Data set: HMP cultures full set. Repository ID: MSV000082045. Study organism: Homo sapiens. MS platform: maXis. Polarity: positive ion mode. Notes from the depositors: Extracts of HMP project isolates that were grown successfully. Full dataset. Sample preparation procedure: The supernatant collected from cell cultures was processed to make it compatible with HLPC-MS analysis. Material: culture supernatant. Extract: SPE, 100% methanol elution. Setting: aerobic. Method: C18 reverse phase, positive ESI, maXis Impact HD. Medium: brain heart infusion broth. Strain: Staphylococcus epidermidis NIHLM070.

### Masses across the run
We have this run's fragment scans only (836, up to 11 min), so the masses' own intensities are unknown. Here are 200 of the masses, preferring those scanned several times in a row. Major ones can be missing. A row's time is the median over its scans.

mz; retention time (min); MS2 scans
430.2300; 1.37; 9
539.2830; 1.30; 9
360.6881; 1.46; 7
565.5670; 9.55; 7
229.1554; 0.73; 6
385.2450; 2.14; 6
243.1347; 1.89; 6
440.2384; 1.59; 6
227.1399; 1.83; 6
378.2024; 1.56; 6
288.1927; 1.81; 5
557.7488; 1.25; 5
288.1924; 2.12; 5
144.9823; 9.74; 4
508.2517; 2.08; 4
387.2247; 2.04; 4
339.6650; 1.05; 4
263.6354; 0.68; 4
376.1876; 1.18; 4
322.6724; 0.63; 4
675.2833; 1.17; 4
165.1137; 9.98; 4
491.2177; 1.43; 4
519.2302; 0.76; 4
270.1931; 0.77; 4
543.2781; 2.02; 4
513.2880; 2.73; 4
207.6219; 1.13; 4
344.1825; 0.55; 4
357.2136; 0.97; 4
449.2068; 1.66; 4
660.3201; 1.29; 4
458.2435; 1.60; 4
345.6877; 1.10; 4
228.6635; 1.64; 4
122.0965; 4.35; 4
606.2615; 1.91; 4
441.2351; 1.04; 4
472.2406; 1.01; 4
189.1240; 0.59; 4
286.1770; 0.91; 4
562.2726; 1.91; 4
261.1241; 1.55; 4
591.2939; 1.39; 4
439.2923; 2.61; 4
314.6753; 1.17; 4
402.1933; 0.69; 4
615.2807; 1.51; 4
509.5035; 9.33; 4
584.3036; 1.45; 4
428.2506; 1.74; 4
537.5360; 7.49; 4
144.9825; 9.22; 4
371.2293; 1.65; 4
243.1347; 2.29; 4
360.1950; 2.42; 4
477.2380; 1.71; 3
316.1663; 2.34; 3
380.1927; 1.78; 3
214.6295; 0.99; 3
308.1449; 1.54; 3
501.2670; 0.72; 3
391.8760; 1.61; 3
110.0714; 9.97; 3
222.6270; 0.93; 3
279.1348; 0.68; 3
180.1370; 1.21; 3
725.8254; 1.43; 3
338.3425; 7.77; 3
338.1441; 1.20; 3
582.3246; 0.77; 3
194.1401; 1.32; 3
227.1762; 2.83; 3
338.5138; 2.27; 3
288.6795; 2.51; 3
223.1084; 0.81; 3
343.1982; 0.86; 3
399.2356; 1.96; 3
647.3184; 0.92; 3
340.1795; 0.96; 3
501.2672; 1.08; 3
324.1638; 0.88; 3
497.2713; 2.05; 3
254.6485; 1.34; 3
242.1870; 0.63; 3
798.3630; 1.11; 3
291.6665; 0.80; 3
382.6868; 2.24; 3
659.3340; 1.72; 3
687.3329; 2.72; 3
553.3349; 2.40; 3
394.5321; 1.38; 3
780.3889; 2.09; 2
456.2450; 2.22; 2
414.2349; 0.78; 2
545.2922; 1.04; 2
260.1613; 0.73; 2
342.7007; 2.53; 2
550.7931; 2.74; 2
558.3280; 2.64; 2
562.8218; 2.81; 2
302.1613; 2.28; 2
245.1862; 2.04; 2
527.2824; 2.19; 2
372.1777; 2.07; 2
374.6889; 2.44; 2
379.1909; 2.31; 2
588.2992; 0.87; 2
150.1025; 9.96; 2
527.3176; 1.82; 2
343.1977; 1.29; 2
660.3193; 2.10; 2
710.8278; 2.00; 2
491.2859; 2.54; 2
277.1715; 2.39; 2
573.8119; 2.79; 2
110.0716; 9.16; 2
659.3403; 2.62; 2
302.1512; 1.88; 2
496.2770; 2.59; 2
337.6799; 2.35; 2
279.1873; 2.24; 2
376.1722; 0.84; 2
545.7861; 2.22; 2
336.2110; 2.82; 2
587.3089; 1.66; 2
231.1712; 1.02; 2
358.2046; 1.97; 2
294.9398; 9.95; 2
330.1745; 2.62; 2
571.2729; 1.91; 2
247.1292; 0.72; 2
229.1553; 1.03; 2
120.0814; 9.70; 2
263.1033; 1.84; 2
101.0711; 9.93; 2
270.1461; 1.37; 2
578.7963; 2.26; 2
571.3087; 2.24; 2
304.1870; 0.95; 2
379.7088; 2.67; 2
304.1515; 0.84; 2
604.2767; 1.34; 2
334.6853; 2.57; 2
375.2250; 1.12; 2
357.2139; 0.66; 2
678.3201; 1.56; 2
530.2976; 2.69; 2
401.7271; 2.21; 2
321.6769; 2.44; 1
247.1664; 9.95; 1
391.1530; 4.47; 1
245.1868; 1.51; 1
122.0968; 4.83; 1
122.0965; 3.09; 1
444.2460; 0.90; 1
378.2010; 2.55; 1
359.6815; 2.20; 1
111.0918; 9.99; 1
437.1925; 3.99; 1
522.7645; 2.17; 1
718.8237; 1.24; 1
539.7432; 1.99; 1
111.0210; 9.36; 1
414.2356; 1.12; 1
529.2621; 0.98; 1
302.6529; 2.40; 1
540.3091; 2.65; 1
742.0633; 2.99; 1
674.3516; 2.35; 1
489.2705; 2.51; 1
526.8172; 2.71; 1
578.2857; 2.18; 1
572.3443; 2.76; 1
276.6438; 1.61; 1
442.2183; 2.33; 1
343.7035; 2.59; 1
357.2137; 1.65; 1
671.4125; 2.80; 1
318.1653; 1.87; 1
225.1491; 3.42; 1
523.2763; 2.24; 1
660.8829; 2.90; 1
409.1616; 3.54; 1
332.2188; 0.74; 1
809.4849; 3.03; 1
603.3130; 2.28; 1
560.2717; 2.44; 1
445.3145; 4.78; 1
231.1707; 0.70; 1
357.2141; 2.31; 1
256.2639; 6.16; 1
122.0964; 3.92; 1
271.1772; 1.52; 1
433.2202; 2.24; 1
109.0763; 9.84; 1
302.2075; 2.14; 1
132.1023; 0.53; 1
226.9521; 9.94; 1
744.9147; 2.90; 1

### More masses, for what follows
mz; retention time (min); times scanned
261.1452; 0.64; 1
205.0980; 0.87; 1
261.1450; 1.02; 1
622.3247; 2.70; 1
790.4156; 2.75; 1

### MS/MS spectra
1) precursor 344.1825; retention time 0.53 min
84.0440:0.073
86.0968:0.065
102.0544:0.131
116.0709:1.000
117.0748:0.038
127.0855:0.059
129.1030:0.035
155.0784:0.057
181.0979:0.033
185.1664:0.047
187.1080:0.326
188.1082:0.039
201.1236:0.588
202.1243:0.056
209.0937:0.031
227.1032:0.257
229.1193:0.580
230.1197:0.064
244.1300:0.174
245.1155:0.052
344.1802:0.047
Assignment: [M+H]+ of C15H25N3O6; a weak lead is Val-Glu-Pro, CC(C)C(N)C(=O)NC(CCC(=O)O)C(=O)N1CCCC1C(=O)O or something close to it. Class: Carboxylic acids and derivatives.
Peak formulas, by exact mass: 84.0440: C4H6NO+ | 86.0968: C5H12N+ | 102.0544: C4H8NO2+ | 116.0709: C5H10NO2+ | 185.1664: C10H21N2O+ (loss of C5H5NO5) | 187.1080: C8H15N2O3+ (loss of C7H11NO3) | 201.1236: C9H17N2O3+ (loss of C6H9NO3) | 227.1032: C10H15N2O4+ (loss of C5H11NO2) | 229.1193: C10H17N2O4+ (loss of C5H9NO2) | 244.1300: C10H18N3O4+ (loss of C5H8O2) | 344.1802: C15H26N3O6+ (precursor)

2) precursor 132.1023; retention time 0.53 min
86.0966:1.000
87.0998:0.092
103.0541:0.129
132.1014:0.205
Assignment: [M+H]+ of C6H13NO2; a weak lead is Leucine, CC(C)CC(N)C(=O)O or something close to it. Class: Carboxylic acids and derivatives.
Ranked candidates for C6H13NO2 [M+H]+: Leucine, CC(C)CC(N)C(=O)O 30% | Isoleucine, CCC(C)C(N)C(=O)O 5% | something else 65%
Peak formulas, by exact mass: 86.0966: C5H12N+ (loss of CH2O2) | 132.1014: C6H14NO2+ (precursor)

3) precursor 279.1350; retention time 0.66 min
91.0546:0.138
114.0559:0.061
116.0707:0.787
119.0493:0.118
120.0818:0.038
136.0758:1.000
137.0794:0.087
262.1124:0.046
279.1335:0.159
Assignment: [M+H]+ of C14H18N2O4. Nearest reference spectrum tyrosyl-proline, NC(Cc1ccc(O)cc1)C(=O)N1CCCC1C(=O)O; the fit is partial, so an isomer is as likely.
Peak formulas, by exact mass: 91.0546: C7H7+ (loss of C7H12N2O4) | 114.0559: C5H8NO2+ (loss of C9H11NO2) | 116.0707: C5H10NO2+ (loss of C9H9NO2) | 119.0493: C8H7O+ (loss of C6H12N2O3) | 120.0818: C8H10N+ (loss of C6H9NO4) | 136.0758: C8H10NO+ (loss of C6H9NO3) | 279.1335: C14H19N2O4+ (precursor)

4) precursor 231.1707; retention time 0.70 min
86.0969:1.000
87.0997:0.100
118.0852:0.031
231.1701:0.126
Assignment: [M+H]+ of C11H22N2O3; a weak lead is H-Ile-Val-OH, CCC(C)C(N)C(=O)NC(C(=O)O)C(C)C or something close to it. Class: Carboxylic acids and derivatives.
Peak formulas, by exact mass: 86.0969: C5H12N+ (loss of C6H11NO3) | 231.1701: C11H23N2O3+ (precursor)

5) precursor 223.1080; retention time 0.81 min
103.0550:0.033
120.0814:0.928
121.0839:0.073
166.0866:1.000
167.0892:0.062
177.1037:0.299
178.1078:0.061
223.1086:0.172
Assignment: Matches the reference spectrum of Glycyl-L-phenylalanine. Formula C11H14N2O3, ion [M+H]+, structure NCC(=O)NC(Cc1ccccc1)C(=O)O.
Peak formulas, by exact mass: 103.0550: C8H7+ (loss of C3H8N2O3) | 120.0814: C8H10N+ phenylalanine immonium | 166.0866: C9H12NO2+ (loss of C2H3NO) | 177.1037: C10H13N2O+ (loss of CH2O2) | 223.1086: C11H15N2O3+ (precursor)

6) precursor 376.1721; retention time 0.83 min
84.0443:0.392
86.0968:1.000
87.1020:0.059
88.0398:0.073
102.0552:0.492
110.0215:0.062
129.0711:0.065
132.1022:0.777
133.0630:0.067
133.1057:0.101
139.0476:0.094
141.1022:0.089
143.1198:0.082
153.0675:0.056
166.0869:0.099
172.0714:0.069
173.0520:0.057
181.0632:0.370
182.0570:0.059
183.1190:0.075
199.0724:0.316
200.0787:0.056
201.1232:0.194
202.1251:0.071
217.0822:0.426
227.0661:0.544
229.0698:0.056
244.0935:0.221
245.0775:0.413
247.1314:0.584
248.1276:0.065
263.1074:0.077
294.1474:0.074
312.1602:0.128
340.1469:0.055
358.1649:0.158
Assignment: [M+H]+ of C15H25N3O8; a weak lead is Glu-Asp-Ile, CCC(C)C(NC(=O)C(CC(=O)O)NC(=O)C(N)CCC(=O)O)C(=O)O or something close to it. Class: Polypeptides.
Ranked candidates for C15H25N3O8 [M+H]+: Glu-Asp-Ile, CCC(C)C(NC(=O)C(CC(=O)O)NC(=O)C(N)CCC(=O)O)C(=O)O 28% | Glu-Asp-Leu, CC(C)CC(NC(=O)C(CC(=O)O)NC(=O)C(N)CCC(=O)O)C(=O)O 5% | something else 67%
Peak formulas, by exact mass: 84.0443: C4H6NO+ | 86.0968: C5H12N+ | 88.0398: C3H6NO2+ | 102.0552: C4H8NO2+ | 129.0711: C10H9+ | 132.1022: C6H14NO2+ | 141.1022: C7H13N2O+ | 166.0869: C9H12NO2+ | 172.0714: C6H10N3O3+ | 181.0632: C11H7N3+• | 182.0570: C7H8N3O3+ (loss of C8H18O5) | 199.0724: C8H11N2O4+ (loss of C7H15NO4) | 201.1232: C9H17N2O3+ (loss of C6H9NO5) | 217.0822: C8H13N2O5+ (loss of C7H13NO3) | 227.0661: C9H11N2O5+ (loss of C6H15NO3) | 244.0935: C9H14N3O5+ (loss of C6H12O3) | 245.0775: C9H13N2O6+ (loss of C6H13NO2) | 247.1314: C13H17N3O2+• | 248.1276: C14H18NO3+ | 294.1474: C14H20N3O4+

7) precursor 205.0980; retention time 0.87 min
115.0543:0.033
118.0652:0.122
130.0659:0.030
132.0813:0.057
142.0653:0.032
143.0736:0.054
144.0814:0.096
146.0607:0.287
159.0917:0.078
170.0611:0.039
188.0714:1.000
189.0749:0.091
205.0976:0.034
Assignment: Level 2: Tryptophan | C11H12N2O2 | [M+H]+ | c1[nH]c2ccccc2c1CC(N)C(=O)O Ambiguous: O=C(O)CNCc1c[nH]c2ccccc12 fits too. (Indoles and derivatives).
Peak formulas, by exact mass: 115.0543: C9H7+ (loss of C2H6N2O2) | 118.0652: C8H8N+ (loss of C3H5NO2) | 130.0659: C9H8N+ (loss of C2H5NO2) | 132.0813: C9H10N+ (loss of C2H3NO2) | 142.0653: C10H8N+ (loss of CH5NO2) | 144.0814: C10H10N+ (loss of CH3NO2) | 146.0607: C9H8NO+ (loss of C2H5NO) | 159.0917: C10H11N2+ (loss of CH2O2) | 170.0611: C11H8NO+ (loss of H2O + NH3) | 188.0714: C11H10NO2+ (loss of NH3) | 205.0976: C11H13N2O2+ (precursor)

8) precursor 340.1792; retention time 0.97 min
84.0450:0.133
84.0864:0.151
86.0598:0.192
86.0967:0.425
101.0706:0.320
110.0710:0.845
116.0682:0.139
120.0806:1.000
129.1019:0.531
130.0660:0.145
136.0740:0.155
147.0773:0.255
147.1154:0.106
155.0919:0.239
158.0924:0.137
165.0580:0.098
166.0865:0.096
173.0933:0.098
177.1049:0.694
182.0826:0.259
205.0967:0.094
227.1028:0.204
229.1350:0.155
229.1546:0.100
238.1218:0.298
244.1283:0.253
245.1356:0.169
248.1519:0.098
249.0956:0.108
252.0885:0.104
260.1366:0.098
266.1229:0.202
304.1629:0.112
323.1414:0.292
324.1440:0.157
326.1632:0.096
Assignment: [M+H]+ of C18H21N5O2; a weak lead is Alogliptin, Cn1c(=O)cc(N2CCCC(N)C2)n(Cc2ccccc2C#N)c1=O or something close to it. This scan alone may not settle the call.
Ranked candidates for C18H21N5O2 [M+H]+: Alogliptin, Cn1c(=O)cc(N2CCCC(N)C2)n(Cc2ccccc2C#N)c1=O 35% | something else 65%
Peak formulas, by exact mass: 84.0450: C4H6NO+ | 86.0598: C4H8NO+ | 86.0967: C5H12N+ | 101.0706: C4H9N2O+ | 110.0710: C5H8N3+ | 120.0806: C8H10N+ | 129.1019: C6H13N2O+ | 130.0660: C9H8N+ | 136.0740: C6H8N4+• | 155.0919: C6H11N4O+ (loss of C12H11NO) | 158.0924: C6H12N3O2+ (loss of C12H10N2) | 166.0865: C9H12NO2+ (loss of C9H10N4) | 205.0967: C11H13N2O2+ (loss of C7H9N3) | 229.1350: C14H17N2O+ (loss of C4H5N3O) | 248.1519: C12H18N5O+ (loss of C6H4O) | 252.0885: C13H10N5O+ (loss of C5H12O) | 324.1440: C17H18N5O2+ (loss of CH4) | 326.1632: C17H20N5O2+ (loss of CH2)

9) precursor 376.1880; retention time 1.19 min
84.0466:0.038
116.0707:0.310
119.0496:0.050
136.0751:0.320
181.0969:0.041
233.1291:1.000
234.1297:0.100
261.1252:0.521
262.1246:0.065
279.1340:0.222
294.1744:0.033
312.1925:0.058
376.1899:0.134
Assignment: Likely Pro-Tyr-Pro, O=C(NC(Cc1ccc(O)cc1)C(=O)N1CCCC1C(=O)O)C1CCCN1 or a close isomer (C19H25N3O5, [M+H]+).
Peak formulas, by exact mass: 116.0707: C5H10NO2+ | 119.0496: C8H7O+ | 136.0751: C8H10NO+ | 181.0969: C9H13N2O2+ (loss of C10H13NO3) | 233.1291: C13H17N2O2+ (loss of C6H9NO3) | 261.1252: C14H17N2O3+ (loss of C5H9NO2) | 262.1246: C18H16NO+ | 279.1340: C14H19N2O4+ (loss of C5H7NO) | 376.1899: C19H26N3O5+ (precursor)

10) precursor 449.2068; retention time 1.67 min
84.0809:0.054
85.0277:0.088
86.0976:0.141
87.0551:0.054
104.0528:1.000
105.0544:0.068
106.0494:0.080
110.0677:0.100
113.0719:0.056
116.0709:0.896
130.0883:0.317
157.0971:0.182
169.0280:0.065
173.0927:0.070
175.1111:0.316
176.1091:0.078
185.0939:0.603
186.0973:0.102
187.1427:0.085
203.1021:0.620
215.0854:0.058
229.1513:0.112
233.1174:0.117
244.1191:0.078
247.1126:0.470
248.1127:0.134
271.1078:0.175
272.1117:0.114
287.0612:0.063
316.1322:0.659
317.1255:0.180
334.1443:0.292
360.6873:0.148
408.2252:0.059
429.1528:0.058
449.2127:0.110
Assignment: Likely CSCCC(NC(=O)C(NC(=O)C(N)C(C)O)C(C)O)C(=O)N1CCCC1C(=O)O or a close isomer (C18H32N4O7S, [M+H]+).
Peak formulas, by exact mass: 84.0809: C5H10N+ | 85.0277: C4H5O2+ | 86.0976: C5H12N+ | 87.0551: C3H7N2O+ | 104.0528: C4H10NS+ | 106.0494: C3H8NO3+ | 113.0719: C5H9N2O+ | 116.0709: C5H10NO2+ | 157.0971: C7H13N2O2+ | 173.0927: C7H13N2O3+ | 175.1111: C12H15O+ | 185.0939: C11H11N3+• | 203.1021: C8H15N2O4+ | 233.1174: C14H17O3+ | 244.1191: C11H18NO5+ | 247.1126: C10H19N2O3S+ | 248.1127: C10H18NO6+ | 316.1322: C13H22N3O4S+ (loss of C5H11NO3) | 317.1255: C15H17N4O4+ | 334.1443: C13H24N3O5S+ (loss of C5H9NO2)

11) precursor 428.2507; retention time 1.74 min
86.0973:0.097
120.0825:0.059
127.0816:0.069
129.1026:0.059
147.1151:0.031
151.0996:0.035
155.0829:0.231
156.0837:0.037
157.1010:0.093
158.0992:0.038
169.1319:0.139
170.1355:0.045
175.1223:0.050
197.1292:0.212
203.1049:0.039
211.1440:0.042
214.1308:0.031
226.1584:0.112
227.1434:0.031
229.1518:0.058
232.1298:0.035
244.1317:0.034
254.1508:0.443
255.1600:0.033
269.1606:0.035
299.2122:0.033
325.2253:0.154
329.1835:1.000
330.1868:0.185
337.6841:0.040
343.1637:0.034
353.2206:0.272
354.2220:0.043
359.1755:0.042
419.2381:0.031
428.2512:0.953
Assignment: Likely CC(C)C(N)C(=O)N1CCCC1C(=O)NCC(=O)NC(C(=O)NCC(=O)O)C(C)C or a close isomer (C19H33N5O6, [M+H]+). Class: Polypeptides.
Peak formulas, by exact mass: 86.0973: C5H12N+ | 129.1026: C6H13N2O+ | 155.0829: C7H11N2O2+ | 157.1010: C12H13+ | 175.1223: C11H15N2+ | 197.1292: C10H17N2O2+ | 211.1440: C11H19N2O2+ | 226.1584: C16H20N+ | 254.1508: C12H20N3O3+ (loss of C7H14N2O3) | 329.1835: C14H25N4O5+ (loss of C5H9NO) | 353.2206: C17H29N4O4+ (loss of C2H5NO2) | 428.2512: C19H34N5O6+ (precursor)

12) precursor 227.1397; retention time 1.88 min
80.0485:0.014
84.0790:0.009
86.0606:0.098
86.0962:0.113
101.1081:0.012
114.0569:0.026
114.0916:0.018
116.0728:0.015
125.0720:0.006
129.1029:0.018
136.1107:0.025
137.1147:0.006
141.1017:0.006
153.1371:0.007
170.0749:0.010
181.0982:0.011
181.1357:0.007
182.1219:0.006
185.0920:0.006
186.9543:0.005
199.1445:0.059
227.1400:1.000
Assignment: C11H18N2O3, [M+H]+: cyclo(L-Leu-L-4-Hyp) or an isomer (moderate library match). CC(C)CC1NC(=O)C2CC(O)CN2C1=O.
Peak formulas, by exact mass: 86.0606: C4H8NO+ (loss of C7H11NO2) | 86.0962: C5H12N+ (loss of C6H7NO3) | 114.0916: C6H12NO+ (loss of C5H7NO2) | 199.1445: C10H19N2O2+ (loss of CO) | 227.1400: C11H19N2O3+ (precursor)

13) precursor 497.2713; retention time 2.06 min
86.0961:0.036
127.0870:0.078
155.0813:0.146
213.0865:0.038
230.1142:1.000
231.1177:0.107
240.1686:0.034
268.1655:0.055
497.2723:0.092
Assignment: [M+H]+ of C22H36N6O7; a weak lead is CCC(C)C(NC(=O)C1CCCN1C(=O)CN)C(=O)N1CCCC1C(=O)NC(CC(N)=O)C(=O)O or something close to it.
Peak formulas, by exact mass: 127.0870: C6H11N2O+ | 155.0813: C7H11N2O2+ | 230.1142: C9H16N3O4+ | 268.1655: C13H22N3O3+ | 497.2723: C22H37N6O7+ (precursor)

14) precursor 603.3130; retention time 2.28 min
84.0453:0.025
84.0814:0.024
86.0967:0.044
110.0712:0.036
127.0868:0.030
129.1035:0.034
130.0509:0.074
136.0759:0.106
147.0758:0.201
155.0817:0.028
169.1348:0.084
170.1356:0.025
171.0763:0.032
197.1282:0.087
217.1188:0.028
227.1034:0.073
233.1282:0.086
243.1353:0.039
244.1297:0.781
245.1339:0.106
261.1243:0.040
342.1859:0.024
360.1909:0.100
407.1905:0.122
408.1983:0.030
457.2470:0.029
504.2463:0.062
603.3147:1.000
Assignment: Likely CC(C)C(N)C(=O)N1CCCC1C(=O)NC(Cc1ccc(O)cc1)C(=O)N1CCCC1C(=O)NC(CCC(N)=O)C(=O)O or a close isomer (C29H42N6O8, [M+H]+). Class: Polypeptides.
Peak formulas, by exact mass: 86.0967: C5H12N+ | 110.0712: C5H8N3+ | 129.1035: C6H13N2O+ | 130.0509: C5H8NO3+ | 136.0759: C8H10NO+ | 147.0758: C5H11N2O3+ | 169.1348: C9H17N2O+ | 171.0763: C7H11N2O3+ | 197.1282: C10H17N2O2+ | 233.1282: C13H17N2O2+ | 244.1297: C10H18N3O4+ | 261.1243: C14H17N2O3+ | 504.2463: C24H34N5O7+ (loss of C5H9NO) | 603.3147: C29H43N6O8+ (precursor)

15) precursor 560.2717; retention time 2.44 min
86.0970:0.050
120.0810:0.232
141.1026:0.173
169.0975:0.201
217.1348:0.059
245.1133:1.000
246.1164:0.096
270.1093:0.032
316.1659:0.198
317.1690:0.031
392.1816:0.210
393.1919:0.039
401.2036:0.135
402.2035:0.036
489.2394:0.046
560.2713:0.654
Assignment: Likely CC(N)C(=O)N1CCCC1C(=O)NC(Cc1ccccc1)C(=O)N1CCCC1C(=O)NC(CCC(=O)O)C(=O)O or a close isomer (C27H37N5O8, [M+H]+).
Peak formulas, by exact mass: 86.0970: C5H12N+ | 120.0810: C8H10N+ | 141.1026: C7H13N2O+ | 169.0975: C8H13N2O2+ | 217.1348: C13H17N2O+ | 245.1133: C10H17N2O5+ | 316.1659: C17H22N3O3+ | 392.1816: C19H26N3O6+ (loss of C8H12N2O2) | 401.2036: C17H29N4O7+ (loss of C10H9NO) | 560.2713: C27H38N5O8+ (precursor)

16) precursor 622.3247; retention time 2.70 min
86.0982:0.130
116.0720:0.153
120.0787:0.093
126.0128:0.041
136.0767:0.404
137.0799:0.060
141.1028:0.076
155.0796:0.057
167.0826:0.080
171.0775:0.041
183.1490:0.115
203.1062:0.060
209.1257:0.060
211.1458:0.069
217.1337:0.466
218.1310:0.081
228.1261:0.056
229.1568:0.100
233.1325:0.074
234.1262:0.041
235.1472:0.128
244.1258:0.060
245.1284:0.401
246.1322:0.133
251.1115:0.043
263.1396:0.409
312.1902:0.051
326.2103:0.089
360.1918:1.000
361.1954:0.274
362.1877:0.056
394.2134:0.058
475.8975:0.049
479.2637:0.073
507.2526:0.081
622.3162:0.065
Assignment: [M+H]+ of C33H43N5O7; a weak lead is CC(C)C(NC(=O)C(N)Cc1ccc(O)cc1)C(=O)N1CCCC1C(=O)NC(Cc1ccccc1)C(=O)N1CCCC1C(=O)O or something close to it.
Ranked candidates for C33H43N5O7 [M+H]+: CC(C)C(NC(=O)C(N)Cc1ccc(O)cc1)C(=O)N1CCCC1C(=O)NC(Cc1ccccc1)C(=O)N1CCCC1C(=O)O 41% | CC(C)C(N)C(=O)NC(Cc1ccc(O)cc1)C(=O)N1CCCC1C(=O)NC(Cc1ccccc1)C(=O)N1CCCC1C(=O)O (in silico) 8% | something else 51%
Peak formulas, by exact mass: 116.0720: C5H10NO2+ | 136.0767: C8H10NO+ | 141.1028: C7H13N2O+ | 167.0826: C8H11N2O2+ | 171.0775: C7H11N2O3+ | 183.1490: C10H19N2O+ | 203.1062: C13H15O2+ | 209.1257: C6H17N4O4+ | 211.1458: C11H19N2O2+ | 217.1337: C13H17N2O+ | 229.1568: C14H19N3+• | 233.1325: C18H17+ | 235.1472: C18H19+ | 244.1258: C5H18N5O6+ | 245.1284: C14H17N2O2+ | 263.1396: C14H19N2O3+ | 360.1918: C19H26N3O4+ | 362.1877: C22H24N3O2+ | 394.2134: C23H28N3O3+ | 479.2637: C27H35N4O4+ (loss of C6H9NO3)

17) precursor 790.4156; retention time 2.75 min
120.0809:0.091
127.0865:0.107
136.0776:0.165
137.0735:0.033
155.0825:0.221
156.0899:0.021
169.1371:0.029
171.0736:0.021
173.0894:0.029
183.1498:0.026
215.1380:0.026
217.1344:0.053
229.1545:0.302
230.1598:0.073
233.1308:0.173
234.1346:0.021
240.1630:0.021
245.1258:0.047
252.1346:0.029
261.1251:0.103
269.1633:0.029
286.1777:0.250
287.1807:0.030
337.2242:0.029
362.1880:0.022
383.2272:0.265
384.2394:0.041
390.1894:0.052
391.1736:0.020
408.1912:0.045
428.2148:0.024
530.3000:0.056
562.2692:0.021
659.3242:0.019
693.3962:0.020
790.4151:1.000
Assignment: Likely CCC(C)C(NC(=O)C1CCCN1C(=O)CNC(=O)C1CCCN1C(=O)C(Cc1ccccc1)NC(=O)C1CCCN1C(=O)C(N)Cc1ccc(O)cc1)C(=O)O or a close isomer (C41H55N7O9, [M+H]+).
Peak formulas, by exact mass: 120.0809: C8H10N+ | 127.0865: C6H11N2O+ | 155.0825: C7H11N2O2+ | 183.1498: C10H19N2O+ | 217.1344: C13H17N2O+ | 229.1545: C11H21N2O3+ | 245.1258: C9H17N4O4+ | 252.1346: C12H18N3O3+ | 261.1251: C14H17N2O3+ | 562.2692: C30H36N5O6+ | 693.3962: C37H53N6O7+ (loss of C4H3NO2) | 790.4151: C41H56N7O9+ (precursor)

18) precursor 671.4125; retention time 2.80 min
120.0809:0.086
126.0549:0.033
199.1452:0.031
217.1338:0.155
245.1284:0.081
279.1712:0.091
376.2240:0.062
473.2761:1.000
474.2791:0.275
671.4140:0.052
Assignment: [M+H]+ of C35H54N6O7; a weak lead is CC(C)CC(NC(=O)C(Cc1ccccc1)NC(=O)C1CCCN1C(=O)C1CCCN1C(=O)C(NC(=O)C(N)C(C)C)C(C)C)C(=O)O or something close to it. Class: Polypeptides.
Peak formulas, by exact mass: 120.0809: C8H10N+ | 217.1338: C13H17N2O+ | 245.1284: C14H17N2O2+ | 279.1712: C15H23N2O3+ | 376.2240: C20H30N3O4+ | 671.4140: C35H55N6O7+ (precursor)

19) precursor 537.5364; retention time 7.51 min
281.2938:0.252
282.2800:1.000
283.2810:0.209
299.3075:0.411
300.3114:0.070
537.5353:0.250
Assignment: [M+H]+ of C34H68N2O2; a weak lead is N-[2-(hexadecanoylamino)ethyl]hexadecanamide, CCCCCCCCCCCCCCCC(=O)NCCNC(=O)CCCCCCCCCCCCCCC or something close to it.
Peak formulas, by exact mass: 281.2938: C18H37N2+ | 282.2800: C18H36NO+ | 299.3075: C18H39N2O+ | 537.5353: C34H69N2O2+ (precursor)

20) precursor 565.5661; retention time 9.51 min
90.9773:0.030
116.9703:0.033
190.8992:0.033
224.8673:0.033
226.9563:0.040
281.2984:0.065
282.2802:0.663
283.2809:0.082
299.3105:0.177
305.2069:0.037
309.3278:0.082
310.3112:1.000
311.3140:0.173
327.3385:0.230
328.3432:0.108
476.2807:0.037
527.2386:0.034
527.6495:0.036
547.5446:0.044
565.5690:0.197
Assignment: Likely N-[2-(hexadecanoylamino)ethyl]octadecanamide, CCCCCCCCCCCCCCCCCC(=O)NCCNC(=O)CCCCCCCCCCCCCCC or a close isomer (C36H72N2O2, [M+H]+). Class: Fatty Acyls. This scan alone may not settle the call.
Peak formulas, by exact mass: 282.2802: C18H36NO+ | 309.3278: C20H41N2+ | 310.3112: C20H40NO+ | 327.3385: C20H43N2O+ | 565.5690: C36H73N2O2+ (precursor)

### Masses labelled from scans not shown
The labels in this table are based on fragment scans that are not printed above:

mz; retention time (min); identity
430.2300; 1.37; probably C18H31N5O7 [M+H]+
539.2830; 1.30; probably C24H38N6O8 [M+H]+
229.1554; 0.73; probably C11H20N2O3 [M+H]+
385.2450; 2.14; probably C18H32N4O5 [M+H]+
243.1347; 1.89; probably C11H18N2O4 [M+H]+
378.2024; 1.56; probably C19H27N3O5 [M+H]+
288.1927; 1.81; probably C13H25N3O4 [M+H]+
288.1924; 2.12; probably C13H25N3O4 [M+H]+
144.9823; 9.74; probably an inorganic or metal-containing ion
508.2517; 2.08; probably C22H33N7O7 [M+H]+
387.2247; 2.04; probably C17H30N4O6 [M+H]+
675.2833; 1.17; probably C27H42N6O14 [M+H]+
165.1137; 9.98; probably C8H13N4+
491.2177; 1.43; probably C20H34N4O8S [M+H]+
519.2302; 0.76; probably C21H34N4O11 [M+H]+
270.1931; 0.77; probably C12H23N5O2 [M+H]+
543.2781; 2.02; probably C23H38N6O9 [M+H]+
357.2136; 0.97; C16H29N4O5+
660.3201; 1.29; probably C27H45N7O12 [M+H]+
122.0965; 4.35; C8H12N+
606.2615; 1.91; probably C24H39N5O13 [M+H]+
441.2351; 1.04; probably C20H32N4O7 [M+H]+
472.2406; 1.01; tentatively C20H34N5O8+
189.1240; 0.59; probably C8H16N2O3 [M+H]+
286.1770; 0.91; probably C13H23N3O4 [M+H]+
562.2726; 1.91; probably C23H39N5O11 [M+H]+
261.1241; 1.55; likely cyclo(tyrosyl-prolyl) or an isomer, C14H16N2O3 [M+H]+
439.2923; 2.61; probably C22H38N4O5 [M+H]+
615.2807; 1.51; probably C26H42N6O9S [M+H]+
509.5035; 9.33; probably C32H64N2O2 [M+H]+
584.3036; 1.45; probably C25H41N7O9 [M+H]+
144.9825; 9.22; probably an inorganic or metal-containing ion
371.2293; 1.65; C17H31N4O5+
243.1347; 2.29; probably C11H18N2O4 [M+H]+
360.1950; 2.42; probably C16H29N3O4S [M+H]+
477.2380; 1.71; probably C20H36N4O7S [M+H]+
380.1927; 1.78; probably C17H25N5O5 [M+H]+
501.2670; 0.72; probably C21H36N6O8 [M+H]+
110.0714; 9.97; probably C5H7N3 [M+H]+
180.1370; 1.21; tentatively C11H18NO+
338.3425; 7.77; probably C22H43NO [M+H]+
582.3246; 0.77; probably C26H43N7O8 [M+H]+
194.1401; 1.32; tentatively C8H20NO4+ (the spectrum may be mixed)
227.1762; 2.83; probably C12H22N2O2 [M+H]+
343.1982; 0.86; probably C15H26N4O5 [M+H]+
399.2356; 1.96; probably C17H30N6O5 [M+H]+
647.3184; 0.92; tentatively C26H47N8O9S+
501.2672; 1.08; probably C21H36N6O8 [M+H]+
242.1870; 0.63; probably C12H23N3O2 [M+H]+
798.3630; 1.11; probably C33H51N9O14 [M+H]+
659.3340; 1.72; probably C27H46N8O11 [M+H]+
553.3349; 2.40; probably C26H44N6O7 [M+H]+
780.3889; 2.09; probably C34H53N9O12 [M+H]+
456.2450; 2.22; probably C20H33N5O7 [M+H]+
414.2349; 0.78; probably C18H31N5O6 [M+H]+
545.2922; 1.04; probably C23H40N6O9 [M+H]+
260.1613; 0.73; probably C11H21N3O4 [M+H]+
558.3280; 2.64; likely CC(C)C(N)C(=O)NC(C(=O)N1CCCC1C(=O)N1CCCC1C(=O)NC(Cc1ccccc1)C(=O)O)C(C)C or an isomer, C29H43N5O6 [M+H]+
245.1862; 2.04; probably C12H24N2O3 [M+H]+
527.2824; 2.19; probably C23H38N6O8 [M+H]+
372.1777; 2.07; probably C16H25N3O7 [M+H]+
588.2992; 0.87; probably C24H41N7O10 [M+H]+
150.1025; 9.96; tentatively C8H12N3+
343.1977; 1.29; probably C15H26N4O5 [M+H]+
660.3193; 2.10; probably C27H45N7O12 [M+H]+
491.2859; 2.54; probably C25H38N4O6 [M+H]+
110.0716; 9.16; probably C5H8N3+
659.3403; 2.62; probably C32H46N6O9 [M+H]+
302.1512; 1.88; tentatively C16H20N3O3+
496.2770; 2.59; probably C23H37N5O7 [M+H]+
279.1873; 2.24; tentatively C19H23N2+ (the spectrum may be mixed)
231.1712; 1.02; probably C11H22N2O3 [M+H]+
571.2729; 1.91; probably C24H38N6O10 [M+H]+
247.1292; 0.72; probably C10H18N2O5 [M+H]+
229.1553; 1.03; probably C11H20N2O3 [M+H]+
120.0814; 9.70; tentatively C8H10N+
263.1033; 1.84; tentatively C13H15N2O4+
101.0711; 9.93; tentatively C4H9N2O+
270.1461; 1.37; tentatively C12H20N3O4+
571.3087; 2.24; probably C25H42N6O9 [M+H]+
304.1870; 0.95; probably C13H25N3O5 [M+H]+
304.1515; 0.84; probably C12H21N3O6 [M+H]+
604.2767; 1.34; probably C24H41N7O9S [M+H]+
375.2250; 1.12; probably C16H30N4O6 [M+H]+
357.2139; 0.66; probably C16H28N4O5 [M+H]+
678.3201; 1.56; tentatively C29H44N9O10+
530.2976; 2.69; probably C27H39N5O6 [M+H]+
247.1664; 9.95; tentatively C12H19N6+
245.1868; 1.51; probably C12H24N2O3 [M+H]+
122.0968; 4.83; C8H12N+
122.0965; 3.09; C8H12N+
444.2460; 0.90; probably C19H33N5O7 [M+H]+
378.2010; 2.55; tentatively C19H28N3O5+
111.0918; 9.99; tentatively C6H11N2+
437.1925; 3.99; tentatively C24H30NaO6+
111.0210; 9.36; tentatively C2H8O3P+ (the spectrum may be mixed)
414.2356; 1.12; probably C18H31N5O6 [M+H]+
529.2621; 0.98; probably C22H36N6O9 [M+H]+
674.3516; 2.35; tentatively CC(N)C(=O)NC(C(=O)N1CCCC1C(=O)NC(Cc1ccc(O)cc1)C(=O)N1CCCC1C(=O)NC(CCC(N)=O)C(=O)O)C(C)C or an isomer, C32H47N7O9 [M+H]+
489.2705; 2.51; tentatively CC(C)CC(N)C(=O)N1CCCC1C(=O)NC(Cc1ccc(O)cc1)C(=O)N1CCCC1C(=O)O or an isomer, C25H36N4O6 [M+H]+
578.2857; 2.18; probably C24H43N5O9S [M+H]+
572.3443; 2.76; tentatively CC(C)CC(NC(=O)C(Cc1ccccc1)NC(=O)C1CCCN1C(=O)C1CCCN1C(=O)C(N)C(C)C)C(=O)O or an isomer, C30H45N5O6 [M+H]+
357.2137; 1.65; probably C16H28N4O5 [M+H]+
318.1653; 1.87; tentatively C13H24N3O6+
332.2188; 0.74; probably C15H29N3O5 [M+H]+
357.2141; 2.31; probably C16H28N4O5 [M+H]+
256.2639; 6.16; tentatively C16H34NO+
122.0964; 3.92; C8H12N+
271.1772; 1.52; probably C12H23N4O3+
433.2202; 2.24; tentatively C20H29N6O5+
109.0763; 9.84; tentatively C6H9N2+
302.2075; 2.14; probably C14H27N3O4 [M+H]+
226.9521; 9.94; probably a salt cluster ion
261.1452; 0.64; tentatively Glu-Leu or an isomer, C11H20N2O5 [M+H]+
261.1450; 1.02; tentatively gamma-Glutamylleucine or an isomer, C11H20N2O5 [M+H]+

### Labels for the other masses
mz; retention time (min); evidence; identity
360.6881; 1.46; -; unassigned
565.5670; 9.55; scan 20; likely N-[2-(hexadecanoylamino)ethyl]octadecanamide or an isomer, C36H72N2O2 [M+H]+, usually a lab contaminant
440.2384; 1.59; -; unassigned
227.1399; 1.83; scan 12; tentatively cyclo(L-Leu-L-4-Hyp) or an isomer, C11H18N2O3 [M+H]+
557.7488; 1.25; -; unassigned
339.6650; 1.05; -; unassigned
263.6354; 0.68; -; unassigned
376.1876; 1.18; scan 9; likely Pro-Tyr-Pro or an isomer, C19H25N3O5 [M+H]+
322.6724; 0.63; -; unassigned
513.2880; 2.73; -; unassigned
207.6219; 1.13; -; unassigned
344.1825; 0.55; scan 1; tentatively Val-Glu-Pro or an isomer, C15H25N3O6 [M+H]+
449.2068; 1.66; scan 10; likely CSCCC(NC(=O)C(NC(=O)C(N)C(C)O)C(C)O)C(=O)N1CCCC1C(=O)O or an isomer, C18H32N4O7S [M+H]+
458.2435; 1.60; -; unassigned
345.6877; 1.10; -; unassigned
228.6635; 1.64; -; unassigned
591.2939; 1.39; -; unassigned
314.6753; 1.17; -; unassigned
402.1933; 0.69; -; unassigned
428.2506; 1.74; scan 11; likely CC(C)C(N)C(=O)N1CCCC1C(=O)NCC(=O)NC(C(=O)NCC(=O)O)C(C)C or an isomer, C19H33N5O6 [M+H]+
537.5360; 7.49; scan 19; tentatively N-[2-(hexadecanoylamino)ethyl]hexadecanamide or an isomer, C34H68N2O2 [M+H]+, usually a lab contaminant
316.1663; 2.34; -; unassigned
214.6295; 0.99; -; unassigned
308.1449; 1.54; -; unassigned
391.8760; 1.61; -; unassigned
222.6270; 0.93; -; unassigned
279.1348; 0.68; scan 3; tentatively tyrosyl-proline or an isomer, C14H18N2O4 [M+H]+
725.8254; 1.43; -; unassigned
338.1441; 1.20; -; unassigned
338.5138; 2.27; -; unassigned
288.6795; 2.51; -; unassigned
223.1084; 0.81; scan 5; putatively Glycyl-L-phenylalanine, C11H14N2O3 [M+H]+
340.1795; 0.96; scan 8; tentatively Alogliptin or an isomer, C18H21N5O2 [M+H]+
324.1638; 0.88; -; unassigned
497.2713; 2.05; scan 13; tentatively CCC(C)C(NC(=O)C1CCCN1C(=O)CN)C(=O)N1CCCC1C(=O)NC(CC(N)=O)C(=O)O or an isomer, C22H36N6O7 [M+H]+
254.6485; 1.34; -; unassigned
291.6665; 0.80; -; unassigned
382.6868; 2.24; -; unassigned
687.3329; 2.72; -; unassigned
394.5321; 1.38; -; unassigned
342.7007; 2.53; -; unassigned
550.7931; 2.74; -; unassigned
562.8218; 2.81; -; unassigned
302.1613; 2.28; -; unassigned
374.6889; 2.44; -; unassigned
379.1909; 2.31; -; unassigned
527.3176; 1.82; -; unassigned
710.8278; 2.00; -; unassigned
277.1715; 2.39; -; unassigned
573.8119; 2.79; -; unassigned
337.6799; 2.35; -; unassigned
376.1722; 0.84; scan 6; tentatively Glu-Asp-Ile or an isomer, C15H25N3O8 [M+H]+
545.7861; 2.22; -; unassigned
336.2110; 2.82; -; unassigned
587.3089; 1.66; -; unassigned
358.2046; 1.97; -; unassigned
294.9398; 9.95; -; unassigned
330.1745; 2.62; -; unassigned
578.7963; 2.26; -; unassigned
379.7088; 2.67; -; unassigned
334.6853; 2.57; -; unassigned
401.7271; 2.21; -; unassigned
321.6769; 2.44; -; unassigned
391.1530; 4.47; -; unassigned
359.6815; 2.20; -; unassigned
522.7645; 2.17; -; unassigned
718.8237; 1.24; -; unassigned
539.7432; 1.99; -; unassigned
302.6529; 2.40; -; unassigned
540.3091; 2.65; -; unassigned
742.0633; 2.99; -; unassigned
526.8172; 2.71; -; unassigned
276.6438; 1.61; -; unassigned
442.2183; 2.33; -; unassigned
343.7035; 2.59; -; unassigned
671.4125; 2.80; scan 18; tentatively CC(C)CC(NC(=O)C(Cc1ccccc1)NC(=O)C1CCCN1C(=O)C1CCCN1C(=O)C(NC(=O)C(N)C(C)C)C(C)C)C(=O)O or an isomer, C35H54N6O7 [M+H]+
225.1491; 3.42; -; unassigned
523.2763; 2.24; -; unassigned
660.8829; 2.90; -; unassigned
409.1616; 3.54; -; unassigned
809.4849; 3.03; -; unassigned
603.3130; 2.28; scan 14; likely CC(C)C(N)C(=O)N1CCCC1C(=O)NC(Cc1ccc(O)cc1)C(=O)N1CCCC1C(=O)NC(CCC(N)=O)C(=O)O or an isomer, C29H42N6O8 [M+H]+
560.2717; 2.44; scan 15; likely CC(N)C(=O)N1CCCC1C(=O)NC(Cc1ccccc1)C(=O)N1CCCC1C(=O)NC(CCC(=O)O)C(=O)O or an isomer, C27H37N5O8 [M+H]+
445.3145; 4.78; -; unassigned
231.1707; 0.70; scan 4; tentatively H-Ile-Val-OH or an isomer, C11H22N2O3 [M+H]+
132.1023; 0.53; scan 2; tentatively Leucine or an isomer, C6H13NO2 [M+H]+
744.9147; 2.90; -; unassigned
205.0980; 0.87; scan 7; putatively Tryptophan or an isomer, C11H12N2O2 [M+H]+
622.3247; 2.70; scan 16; tentatively CC(C)C(NC(=O)C(N)Cc1ccc(O)cc1)C(=O)N1CCCC1C(=O)NC(Cc1ccccc1)C(=O)N1CCCC1C(=O)O or an isomer, C33H43N5O7 [M+H]+
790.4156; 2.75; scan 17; likely CCC(C)C(NC(=O)C1CCCN1C(=O)CNC(=O)C1CCCN1C(=O)C(Cc1ccccc1)NC(=O)C1CCCN1C(=O)C(N)Cc1ccc(O)cc1)C(=O)O or an isomer, C41H55N7O9 [M+H]+

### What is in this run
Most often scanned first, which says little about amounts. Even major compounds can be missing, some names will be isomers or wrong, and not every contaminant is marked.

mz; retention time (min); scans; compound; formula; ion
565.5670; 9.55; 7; likely N-[2-(hexadecanoylamino)ethyl]octadecanamide or an isomer, usually a lab contaminant; C36H72N2O2; [M+H]+
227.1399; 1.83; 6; tentatively cyclo(L-Leu-L-4-Hyp) or an isomer; C11H18N2O3; [M+H]+
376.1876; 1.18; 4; likely Pro-Tyr-Pro or an isomer; C19H25N3O5; [M+H]+
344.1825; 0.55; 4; tentatively Val-Glu-Pro or an isomer; C15H25N3O6; [M+H]+
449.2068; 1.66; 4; likely CSCCC(NC(=O)C(NC(=O)C(N)C(C)O)C(C)O)C(=O)N1CCCC1C(=O)O or an isomer; C18H32N4O7S; [M+H]+
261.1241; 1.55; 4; likely cyclo(tyrosyl-prolyl) or an isomer; C14H16N2O3; [M+H]+
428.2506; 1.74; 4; likely CC(C)C(N)C(=O)N1CCCC1C(=O)NCC(=O)NC(C(=O)NCC(=O)O)C(C)C or an isomer; C19H33N5O6; [M+H]+
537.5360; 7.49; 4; tentatively N-[2-(hexadecanoylamino)ethyl]hexadecanamide or an isomer, usually a lab contaminant; C34H68N2O2; [M+H]+
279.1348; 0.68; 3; tentatively tyrosyl-proline or an isomer; C14H18N2O4; [M+H]+
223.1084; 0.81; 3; putatively Glycyl-L-phenylalanine; C11H14N2O3; [M+H]+
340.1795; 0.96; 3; tentatively Alogliptin or an isomer; C18H21N5O2; [M+H]+
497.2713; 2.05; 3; tentatively CCC(C)C(NC(=O)C1CCCN1C(=O)CN)C(=O)N1CCCC1C(=O)NC(CC(N)=O)C(=O)O or an isomer; C22H36N6O7; [M+H]+
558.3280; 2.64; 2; likely CC(C)C(N)C(=O)NC(C(=O)N1CCCC1C(=O)N1CCCC1C(=O)NC(Cc1ccccc1)C(=O)O)C(C)C or an isomer; C29H43N5O6; [M+H]+
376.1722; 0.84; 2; tentatively Glu-Asp-Ile or an isomer; C15H25N3O8; [M+H]+
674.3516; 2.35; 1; tentatively CC(N)C(=O)NC(C(=O)N1CCCC1C(=O)NC(Cc1ccc(O)cc1)C(=O)N1CCCC1C(=O)NC(CCC(N)=O)C(=O)O)C(C)C or an isomer; C32H47N7O9; [M+H]+
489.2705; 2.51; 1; tentatively CC(C)CC(N)C(=O)N1CCCC1C(=O)NC(Cc1ccc(O)cc1)C(=O)N1CCCC1C(=O)O or an isomer; C25H36N4O6; [M+H]+
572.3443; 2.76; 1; tentatively CC(C)CC(NC(=O)C(Cc1ccccc1)NC(=O)C1CCCN1C(=O)C1CCCN1C(=O)C(N)C(C)C)C(=O)O or an isomer; C30H45N5O6; [M+H]+
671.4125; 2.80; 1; tentatively CC(C)CC(NC(=O)C(Cc1ccccc1)NC(=O)C1CCCN1C(=O)C1CCCN1C(=O)C(NC(=O)C(N)C(C)C)C(C)C)C(=O)O or an isomer; C35H54N6O7; [M+H]+
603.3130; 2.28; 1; likely CC(C)C(N)C(=O)N1CCCC1C(=O)NC(Cc1ccc(O)cc1)C(=O)N1CCCC1C(=O)NC(CCC(N)=O)C(=O)O or an isomer; C29H42N6O8; [M+H]+
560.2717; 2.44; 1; likely CC(N)C(=O)N1CCCC1C(=O)NC(Cc1ccccc1)C(=O)N1CCCC1C(=O)NC(CCC(=O)O)C(=O)O or an isomer; C27H37N5O8; [M+H]+
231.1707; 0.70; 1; tentatively H-Ile-Val-OH or an isomer; C11H22N2O3; [M+H]+
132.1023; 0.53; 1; tentatively Leucine or an isomer; C6H13NO2; [M+H]+
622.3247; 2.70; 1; tentatively CC(C)C(NC(=O)C(N)Cc1ccc(O)cc1)C(=O)N1CCCC1C(=O)NC(Cc1ccccc1)C(=O)N1CCCC1C(=O)O or an isomer; C33H43N5O7; [M+H]+
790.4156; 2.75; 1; likely CCC(C)C(NC(=O)C1CCCN1C(=O)CNC(=O)C1CCCN1C(=O)C(Cc1ccccc1)NC(=O)C1CCCN1C(=O)C(N)Cc1ccc(O)cc1)C(=O)O or an isomer; C41H55N7O9; [M+H]+
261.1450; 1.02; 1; tentatively gamma-Glutamylleucine or an isomer; C11H20N2O5; [M+H]+
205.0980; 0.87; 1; putatively Tryptophan or an isomer; C11H12N2O2; [M+H]+
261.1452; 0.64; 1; tentatively Glu-Leu or an isomer; C11H20N2O5; [M+H]+